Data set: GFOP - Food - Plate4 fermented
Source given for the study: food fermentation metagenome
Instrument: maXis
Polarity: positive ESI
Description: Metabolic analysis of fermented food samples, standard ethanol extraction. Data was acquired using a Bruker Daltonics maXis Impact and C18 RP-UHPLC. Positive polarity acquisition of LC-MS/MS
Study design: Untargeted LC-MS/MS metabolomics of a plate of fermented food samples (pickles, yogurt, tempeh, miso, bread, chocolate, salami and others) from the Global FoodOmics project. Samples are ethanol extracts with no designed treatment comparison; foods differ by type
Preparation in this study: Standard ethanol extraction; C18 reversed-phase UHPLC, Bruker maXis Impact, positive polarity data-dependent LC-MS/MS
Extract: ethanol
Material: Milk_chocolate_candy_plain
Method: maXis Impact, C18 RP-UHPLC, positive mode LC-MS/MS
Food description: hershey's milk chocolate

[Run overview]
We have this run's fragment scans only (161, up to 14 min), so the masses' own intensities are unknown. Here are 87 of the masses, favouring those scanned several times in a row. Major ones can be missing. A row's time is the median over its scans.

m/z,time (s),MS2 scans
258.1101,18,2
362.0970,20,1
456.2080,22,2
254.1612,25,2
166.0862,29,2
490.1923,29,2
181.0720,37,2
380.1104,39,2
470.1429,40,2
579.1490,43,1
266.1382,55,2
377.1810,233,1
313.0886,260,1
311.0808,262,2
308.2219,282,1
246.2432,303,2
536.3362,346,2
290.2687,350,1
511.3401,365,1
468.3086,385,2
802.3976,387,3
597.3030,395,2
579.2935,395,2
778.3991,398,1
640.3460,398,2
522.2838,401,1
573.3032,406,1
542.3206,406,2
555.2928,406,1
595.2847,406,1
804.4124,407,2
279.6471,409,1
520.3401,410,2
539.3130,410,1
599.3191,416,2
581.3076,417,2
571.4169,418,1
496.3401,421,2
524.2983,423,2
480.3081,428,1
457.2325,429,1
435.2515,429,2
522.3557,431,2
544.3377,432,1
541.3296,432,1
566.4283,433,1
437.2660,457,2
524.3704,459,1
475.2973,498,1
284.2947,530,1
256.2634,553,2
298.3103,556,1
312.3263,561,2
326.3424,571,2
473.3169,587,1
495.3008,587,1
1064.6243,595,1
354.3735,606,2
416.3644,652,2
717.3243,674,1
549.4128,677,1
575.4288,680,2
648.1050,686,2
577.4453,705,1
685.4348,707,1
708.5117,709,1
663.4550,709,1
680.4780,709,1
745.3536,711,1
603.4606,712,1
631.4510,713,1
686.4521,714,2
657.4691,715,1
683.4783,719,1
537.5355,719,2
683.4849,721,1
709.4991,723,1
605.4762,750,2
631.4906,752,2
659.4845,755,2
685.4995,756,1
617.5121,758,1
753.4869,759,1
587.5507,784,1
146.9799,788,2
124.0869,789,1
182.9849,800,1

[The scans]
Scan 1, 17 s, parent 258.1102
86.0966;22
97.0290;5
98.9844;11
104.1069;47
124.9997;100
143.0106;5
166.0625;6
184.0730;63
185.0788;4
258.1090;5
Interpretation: [M+H]+ of Glycero-3-phosphocholine (C8H20NO6P); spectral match. P(=O)([O-])(OCC[N+](C)(C)C)OCC(O)CO. Belongs to Lipids and lipid-like molecules > Glycerophospholipids.
Annotated peaks:
- m/z 258.1090 C8H21NO6P+ (precursor)
- m/z 184.0730 C5H15NO4P+ phosphocholine head group
- m/z 166.0625 C5H13NO3P+ loss of C3H8O3
- m/z 124.9997 C2H6O4P+
- m/z 104.1069 C5H14NO+ choline
- m/z 98.9844 H4O4P+
- m/z 86.0966 C5H12N+

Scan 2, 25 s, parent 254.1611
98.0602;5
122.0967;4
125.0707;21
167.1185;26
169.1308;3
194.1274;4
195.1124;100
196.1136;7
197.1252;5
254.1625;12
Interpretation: Tentatively Verpacamide A, NC(N)=NCCCC1NC(=O)C2CCCN2C1=O or a related isomer (C11H19N5O2, [M+H]+). Estimated probability 0.68. Class: Carboxylic acids and derivatives.
Annotated peaks:
- m/z 254.1625 C11H20N5O2+ (precursor)
- m/z 195.1124 C10H15N2O2+ loss of CH5N3
- m/z 167.1185 C9H15N2O+ loss of C2H5N3O
- m/z 125.0707 C6H9N2O+
- m/z 98.0602 C5H8NO+

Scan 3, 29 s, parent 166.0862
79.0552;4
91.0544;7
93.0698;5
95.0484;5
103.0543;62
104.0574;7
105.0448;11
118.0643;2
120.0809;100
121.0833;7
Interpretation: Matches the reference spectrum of Phenylalanine. Formula C9H11NO2, ion [M+H]+, structure NC(Cc1ccccc1)C(=O)O.
Annotated peaks:
- m/z 120.0809 C8H10N+ phenylalanine immonium
- m/z 118.0643 C8H8N+ loss of CH4O2
- m/z 103.0543 C8H7+ loss of CH5NO2
- m/z 95.0484 C6H7O+ loss of C3H5NO
- m/z 93.0698 C7H9+ loss of C2H3NO2
- m/z 91.0544 C7H7+ benzyl/tropylium

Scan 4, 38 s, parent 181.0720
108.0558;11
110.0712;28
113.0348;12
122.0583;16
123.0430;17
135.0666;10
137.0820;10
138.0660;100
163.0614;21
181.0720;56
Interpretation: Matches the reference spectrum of Theobromine. Formula C7H8N4O2, ion [M+H]+, structure Cn1cnc2c1c(=O)[nH]c(=O)n2C. (Imidazopyrimidines).
Annotated peaks:
- m/z 181.0720 C7H9N4O2+ (precursor)
- m/z 163.0614 C7H7N4O+ loss of H2O
- m/z 138.0660 C6H8N3O+ loss of HNCO
- m/z 137.0820 C6H9N4+ loss of CO2
- m/z 135.0666 C6H7N4+ loss of CH2O2
- m/z 123.0430 C5H5N3O+•
- m/z 122.0583 C5H6N4+•
- m/z 113.0348 C4H5N2O2+ loss of C3H4N2
- m/z 110.0712 C5H8N3+ loss of C2HNO2
- m/z 108.0558 C5H6N3+ loss of C2H3NO2

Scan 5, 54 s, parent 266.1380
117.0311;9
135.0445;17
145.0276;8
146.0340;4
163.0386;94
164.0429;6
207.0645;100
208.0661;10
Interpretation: C14H20NO4, seen as [M]+. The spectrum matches Caffeoylcholine, C[N+](C)(C)CCOC(=O)C=Cc1ccc(O)c(O)c1 (MSI level 2).
Annotated peaks:
- m/z 207.0645 C11H11O4+ loss of C3H9N
- m/z 163.0386 C9H7O3+ caffeoyl acylium
- m/z 145.0276 C9H5O2+
- m/z 135.0445 C8H7O2+

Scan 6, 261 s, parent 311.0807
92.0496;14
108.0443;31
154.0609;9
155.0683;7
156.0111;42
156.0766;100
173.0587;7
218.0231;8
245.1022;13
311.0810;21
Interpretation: [M+H]+ of C12H14N4O4S, probably Sulfadimethoxine, COc1cc(NS(=O)(=O)c2ccc(N)cc2)nc(OC)n1. Estimated probability 0.79. Class: Benzene and substituted derivatives.
Candidates for C12H14N4O4S [M+H]+, with the chance of each:
- Sulfadimethoxine, COc1cc(NS(=O)(=O)c2ccc(N)cc2)nc(OC)n1, p=0.79
- sulphamoprine, COc1cc(OC)nc(NS(=O)(=O)c2ccc(N)cc2)n1, p=0.09
- Sulfadoxine, COc1ncnc(NS(=O)(=O)c2ccc(N)cc2)c1OC, p=0.05
- something else, p=0.07
Annotated peaks:
- m/z 311.0810 C12H15N4O4S+ (precursor)
- m/z 245.1022 C12H13N4O2+ loss of H2O2S
- m/z 218.0231 C6H8N3O4S+ loss of C6H7N
- m/z 156.0766 C6H10N3O2+
- m/z 156.0111 C6H6NO2S+
- m/z 154.0609 C6H8N3O2+
- m/z 108.0443 C6H6NO+
- m/z 92.0496 C6H6N+

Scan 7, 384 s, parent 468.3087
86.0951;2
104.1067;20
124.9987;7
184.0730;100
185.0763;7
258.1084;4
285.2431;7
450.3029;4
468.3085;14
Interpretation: lysophosphatidylcholine; LPC 14:0; C22H46NO7P; [M+H]+. The spectrum gives chain length, not branching or attachment site.
Annotated peaks:
- m/z 468.3085 C22H47NO7P+ (precursor)
- m/z 285.2431 C17H33O3+
- m/z 184.0730 C5H15NO4P+
- m/z 124.9987 C2H6O4P+
- m/z 104.1067 C5H14NO+

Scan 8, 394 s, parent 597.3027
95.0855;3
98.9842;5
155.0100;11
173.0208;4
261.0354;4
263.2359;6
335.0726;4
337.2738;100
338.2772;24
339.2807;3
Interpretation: Tentatively the lipid LPI 18:2 (C27H49O12P, [M+H]+). Estimated probability 0.67.
Annotated peaks:
- m/z 337.2738 C21H37O3+
- m/z 263.2359 C18H31O+
- m/z 173.0208 C3H10O6P+
- m/z 155.0100 C3H8O5P+
- m/z 98.9842 H4O4P+

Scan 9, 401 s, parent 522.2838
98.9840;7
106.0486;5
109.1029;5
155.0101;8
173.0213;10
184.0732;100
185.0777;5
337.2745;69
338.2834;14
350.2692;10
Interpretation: Tentatively the lipid LPS 18:2 (C24H44NO9P, [M+H]+). Estimated probability 0.66.
Annotated peaks:
- m/z 350.2692 C21H36NO3+
- m/z 337.2745 C21H37O3+
- m/z 184.0732 C5H15NO4P+
- m/z 173.0213 C3H10O6P+
- m/z 155.0101 C3H8O5P+
- m/z 98.9840 H4O4P+

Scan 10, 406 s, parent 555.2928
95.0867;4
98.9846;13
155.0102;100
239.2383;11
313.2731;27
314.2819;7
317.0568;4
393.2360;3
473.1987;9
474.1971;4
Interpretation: Likely the lipid LPI 16:0 (C25H49O12P, [M+H-H2O]+). Estimated probability 0.74.
Annotated peaks:
- m/z 313.2731 C19H37O3+
- m/z 155.0102 C3H8O5P+
- m/z 98.9846 H4O4P+

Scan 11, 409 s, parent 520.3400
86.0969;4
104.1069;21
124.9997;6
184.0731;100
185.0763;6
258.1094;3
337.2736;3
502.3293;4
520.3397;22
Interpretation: LPC 18:2, C26H50NO7P, [M+H]+; lysophosphatidylcholine by its class-specific fragments.
Annotated peaks:
- m/z 520.3397 C26H51NO7P+ (precursor)
- m/z 502.3293 C26H49NO6P+ loss of H2O
- m/z 184.0731 C5H15NO4P+
- m/z 124.9997 C2H6O4P+
- m/z 104.1069 C5H14NO+

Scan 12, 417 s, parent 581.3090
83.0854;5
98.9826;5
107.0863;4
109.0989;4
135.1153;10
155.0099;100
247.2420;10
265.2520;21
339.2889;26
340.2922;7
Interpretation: Tentatively the lipid LPI 18:1 (C27H51O12P, [M+H-H2O]+). Estimated probability 0.54.
Annotated peaks:
- m/z 339.2889 C21H39O3+
- m/z 265.2520 C18H33O+
- m/z 247.2420 C18H31+
- m/z 155.0099 C3H8O5P+
- m/z 83.0854 C6H11+

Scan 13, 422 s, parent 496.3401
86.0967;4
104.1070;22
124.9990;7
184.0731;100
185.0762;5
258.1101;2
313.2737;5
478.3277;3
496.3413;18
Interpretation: LPC 16:0, C24H50NO7P, [M+H]+; lysophosphatidylcholine by its class-specific fragments.
Annotated peaks:
- m/z 496.3413 C24H51NO7P+ (precursor)
- m/z 313.2737 C19H37O3+
- m/z 184.0731 C5H15NO4P+
- m/z 124.9990 C2H6O4P+
- m/z 104.1070 C5H14NO+
- m/z 86.0967 C5H12N+

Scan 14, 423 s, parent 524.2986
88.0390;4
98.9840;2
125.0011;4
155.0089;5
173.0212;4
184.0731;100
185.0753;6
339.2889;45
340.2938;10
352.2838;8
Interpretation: Lipid LPS 18:1 (C24H46NO9P, [M+H]+); chains and positions are not fixed. Estimated probability 0.99.
Annotated peaks:
- m/z 352.2838 C21H38NO3+
- m/z 339.2889 C21H39O3+
- m/z 184.0731 C5H15NO4P+

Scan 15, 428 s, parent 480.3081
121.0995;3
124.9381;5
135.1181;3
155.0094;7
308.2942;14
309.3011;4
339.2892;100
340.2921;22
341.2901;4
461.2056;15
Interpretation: LPE 18:1, C23H46NO7P, [M+H]+; lysophosphatidylethanolamine by its class-specific fragments.
Annotated peaks:
- m/z 339.2892 C21H39O3+
- m/z 308.2942 C20H38NO+
- m/z 155.0094 C3H8O5P+

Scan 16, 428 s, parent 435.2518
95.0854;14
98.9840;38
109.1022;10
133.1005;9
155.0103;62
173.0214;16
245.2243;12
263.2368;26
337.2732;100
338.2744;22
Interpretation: Tentatively the lipid LPA 18:2 (C21H39O7P, [M+H]+). Estimated probability 0.58.
Annotated peaks:
- m/z 337.2732 C21H37O3+ loss of H3PO4
- m/z 263.2368 C18H31O+
- m/z 173.0214 C3H10O6P+
- m/z 155.0103 C3H8O5P+
- m/z 133.1005 C10H13+
- m/z 98.9840 H4O4P+
- m/z 95.0854 C7H11+

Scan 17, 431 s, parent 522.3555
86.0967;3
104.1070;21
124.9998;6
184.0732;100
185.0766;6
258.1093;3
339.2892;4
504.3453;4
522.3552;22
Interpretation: Lipid: LPC 18:1 (C26H52NO7P, [M+H]+).
Annotated peaks:
- m/z 522.3552 C26H53NO7P+ (precursor)
- m/z 504.3453 C26H51NO6P+ loss of H2O
- m/z 339.2892 C21H39O3+
- m/z 184.0732 C5H15NO4P+
- m/z 124.9998 C2H6O4P+
- m/z 104.1070 C5H14NO+

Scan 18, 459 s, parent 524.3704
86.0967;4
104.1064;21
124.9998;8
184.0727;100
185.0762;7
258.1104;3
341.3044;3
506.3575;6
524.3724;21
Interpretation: Fragments are those of a lysophosphatidylcholine. Mass fits LPC 18:0, C26H54NO7P, as [M+H]+.
Annotated peaks:
- m/z 524.3724 C26H55NO7P+ (precursor)
- m/z 184.0727 C5H15NO4P+
- m/z 124.9998 C2H6O4P+
- m/z 104.1064 C5H14NO+
- m/z 86.0967 C5H12N+

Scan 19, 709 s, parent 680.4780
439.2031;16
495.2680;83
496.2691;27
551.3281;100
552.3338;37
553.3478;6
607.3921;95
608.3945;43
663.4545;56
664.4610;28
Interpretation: [M+NH4]+ of C42H63O4P, probably Tris(2,4-di-tert-butylphenyl)phosphate, CC(C)(C)c1ccc(OP(=O)(Oc2ccc(C(C)(C)C)cc2C(C)(C)C)Oc2ccc(C(C)(C)C)cc2C(C)(C)C)c(C(C)(C)C)c1. Estimated probability 0.80.
Candidates for C42H63O4P [M+NH4]+, with the chance of each:
- Tris(2,4-di-tert-butylphenyl)phosphate, CC(C)(C)c1ccc(OP(=O)(Oc2ccc(C(C)(C)C)cc2C(C)(C)C)Oc2ccc(C(C)(C)C)cc2C(C)(C)C)c(C(C)(C)C)c1, p=0.80
- something else, p=0.20
Annotated peaks:
- m/z 664.4610 C42H65O4P+•
- m/z 663.4545 C42H64O4P+ loss of NH3
- m/z 607.3921 C38H56O4P+ loss of C4H11N
- m/z 551.3281 C34H48O4P+
- m/z 439.2031 C26H32O4P+

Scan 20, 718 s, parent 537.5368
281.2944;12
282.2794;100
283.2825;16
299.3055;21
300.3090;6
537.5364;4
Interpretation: Tentatively N-[2-(hexadecanoylamino)ethyl]hexadecanamide, CCCCCCCCCCCCCCCC(=O)NCCNC(=O)CCCCCCCCCCCCCCC or a related isomer (C34H68N2O2, [M+H]+). Estimated probability 0.68. Class: Fatty Acyls.
Annotated peaks:
- m/z 537.5364 C34H69N2O2+ (precursor)
- m/z 299.3055 C18H39N2O+
- m/z 282.2794 C18H36NO+
- m/z 281.2944 C18H37N2+

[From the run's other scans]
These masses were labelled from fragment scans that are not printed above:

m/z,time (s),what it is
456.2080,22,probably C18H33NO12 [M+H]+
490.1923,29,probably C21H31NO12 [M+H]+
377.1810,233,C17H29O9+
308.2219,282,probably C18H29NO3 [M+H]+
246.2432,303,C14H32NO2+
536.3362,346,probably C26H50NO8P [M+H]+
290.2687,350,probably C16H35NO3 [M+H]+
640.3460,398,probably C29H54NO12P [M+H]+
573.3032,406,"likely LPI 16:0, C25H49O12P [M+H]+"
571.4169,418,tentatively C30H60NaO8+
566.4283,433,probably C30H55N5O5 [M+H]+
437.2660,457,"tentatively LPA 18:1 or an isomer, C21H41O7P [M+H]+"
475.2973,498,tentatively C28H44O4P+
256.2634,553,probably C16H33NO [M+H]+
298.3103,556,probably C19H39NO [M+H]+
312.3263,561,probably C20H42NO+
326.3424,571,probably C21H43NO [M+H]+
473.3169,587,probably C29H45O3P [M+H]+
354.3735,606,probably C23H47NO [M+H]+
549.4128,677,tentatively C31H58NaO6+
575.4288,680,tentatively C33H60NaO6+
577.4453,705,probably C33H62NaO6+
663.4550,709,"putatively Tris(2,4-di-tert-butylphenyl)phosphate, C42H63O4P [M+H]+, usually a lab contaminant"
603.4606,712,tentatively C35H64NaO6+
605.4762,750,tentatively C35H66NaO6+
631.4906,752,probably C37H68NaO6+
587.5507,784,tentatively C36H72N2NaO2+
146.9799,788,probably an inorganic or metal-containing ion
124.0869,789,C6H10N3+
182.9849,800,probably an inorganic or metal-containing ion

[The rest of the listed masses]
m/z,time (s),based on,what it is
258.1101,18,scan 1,"putatively Glycero-3-phosphocholine, C8H20NO6P [M+H]+"
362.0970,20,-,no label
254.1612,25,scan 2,"tentatively Verpacamide A or an isomer, C11H19N5O2 [M+H]+"
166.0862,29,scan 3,"putatively Phenylalanine, C9H11NO2 [M+H]+"
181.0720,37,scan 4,"putatively Theobromine, C7H8N4O2 [M+H]+"
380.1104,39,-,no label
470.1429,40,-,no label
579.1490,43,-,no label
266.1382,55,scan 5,"putatively Caffeoylcholine, C14H20NO4 [M]+"
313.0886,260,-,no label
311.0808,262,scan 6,"likely Sulfadimethoxine, C12H14N4O4S [M+H]+, often an added standard"
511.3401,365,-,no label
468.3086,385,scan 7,"LPC 14:0, C22H46NO7P [M+H]+"
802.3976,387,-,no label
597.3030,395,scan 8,"tentatively LPI 18:2, C27H49O12P [M+H]+"
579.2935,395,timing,probably [M+H-H2O]+ of the molecule that gives 597.3030 (tentatively LPI 18:2)
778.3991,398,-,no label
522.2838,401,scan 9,"tentatively LPS 18:2, C24H44NO9P [M+H]+"
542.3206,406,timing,probably [M+Na]+ of the molecule that gives 520.3401 (LPC 18:2)
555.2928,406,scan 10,"likely LPI 16:0, C25H49O12P [M+H-H2O]+"
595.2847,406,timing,probably [M+Na]+ of the molecule that gives 573.3032 (likely LPI 16:0)
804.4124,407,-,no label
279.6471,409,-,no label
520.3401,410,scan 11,"LPC 18:2, C26H50NO7P [M+H]+"
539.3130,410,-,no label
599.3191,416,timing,probably [M+H]+ of the molecule that gives 581.3076 (tentatively LPI 18:1)
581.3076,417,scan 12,"tentatively LPI 18:1, C27H51O12P [M+H-H2O]+"
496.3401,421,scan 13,"LPC 16:0, C24H50NO7P [M+H]+"
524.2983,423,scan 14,"LPS 18:1, C24H46NO9P [M+H]+"
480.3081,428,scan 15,"LPE 18:1, C23H46NO7P [M+H]+"
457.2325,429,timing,probably [M+Na]+ of the molecule that gives 435.2515 (tentatively LPA 18:2)
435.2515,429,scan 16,"tentatively LPA 18:2, C21H39O7P [M+H]+"
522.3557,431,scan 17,"LPC 18:1, C26H52NO7P [M+H]+"
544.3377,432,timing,probably [M+Na]+ of the molecule that gives 522.3557 (LPC 18:1)
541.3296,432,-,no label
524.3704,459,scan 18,"LPC 18:0, C26H54NO7P [M+H]+"
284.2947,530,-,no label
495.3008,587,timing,probably [M+Na]+ of the molecule that gives 473.3169 (C29H45O3P)
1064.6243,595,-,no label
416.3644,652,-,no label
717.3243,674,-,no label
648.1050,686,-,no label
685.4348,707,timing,"probably [M+Na]+ of the molecule that gives 680.4780 (likely Tris(2,4-di-tert-butylphenyl)phosphate), usually a lab contaminant"
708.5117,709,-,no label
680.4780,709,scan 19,"likely Tris(2,4-di-tert-butylphenyl)phosphate, C42H63O4P [M+NH4]+, usually a lab contaminant"
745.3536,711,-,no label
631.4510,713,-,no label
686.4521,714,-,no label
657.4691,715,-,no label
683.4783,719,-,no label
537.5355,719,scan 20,"tentatively N-[2-(hexadecanoylamino)ethyl]hexadecanamide or an isomer, C34H68N2O2 [M+H]+, usually a lab contaminant"
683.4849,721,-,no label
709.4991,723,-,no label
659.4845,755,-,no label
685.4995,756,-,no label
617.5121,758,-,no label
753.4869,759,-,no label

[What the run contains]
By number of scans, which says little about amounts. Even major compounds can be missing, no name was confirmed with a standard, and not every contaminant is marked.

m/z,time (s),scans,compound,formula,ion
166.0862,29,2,putatively Phenylalanine,C9H11NO2,[M+H]+
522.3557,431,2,LPC 18:1,C26H52NO7P,[M+H]+
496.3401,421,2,LPC 16:0,C24H50NO7P,[M+H]+
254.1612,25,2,tentatively Verpacamide A or an isomer,C11H19N5O2,[M+H]+
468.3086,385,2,LPC 14:0,C22H46NO7P,[M+H]+
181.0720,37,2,putatively Theobromine,C7H8N4O2,[M+H]+
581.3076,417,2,tentatively LPI 18:1,C27H51O12P,[M+H-H2O]+
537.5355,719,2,"tentatively N-[2-(hexadecanoylamino)ethyl]hexadecanamide or an isomer, usually a lab contaminant",C34H68N2O2,[M+H]+
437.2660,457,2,tentatively LPA 18:1 or an isomer,C21H41O7P,[M+H]+
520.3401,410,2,LPC 18:2,C26H50NO7P,[M+H]+
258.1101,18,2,putatively Glycero-3-phosphocholine,C8H20NO6P,[M+H]+
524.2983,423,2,LPS 18:1,C24H46NO9P,[M+H]+
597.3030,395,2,tentatively LPI 18:2,C27H49O12P,[M+H]+
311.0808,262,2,"likely Sulfadimethoxine, often an added standard",C12H14N4O4S,[M+H]+
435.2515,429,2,tentatively LPA 18:2,C21H39O7P,[M+H]+
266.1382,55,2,putatively Caffeoylcholine,C14H20NO4,[M]+
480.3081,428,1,LPE 18:1,C23H46NO7P,[M+H]+
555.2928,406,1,likely LPI 16:0,C25H49O12P,[M+H-H2O]+
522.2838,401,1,tentatively LPS 18:2,C24H44NO9P,[M+H]+
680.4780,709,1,"likely Tris(2,4-di-tert-butylphenyl)phosphate, usually a lab contaminant",C42H63O4P,[M+NH4]+
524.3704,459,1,LPC 18:0,C26H54NO7P,[M+H]+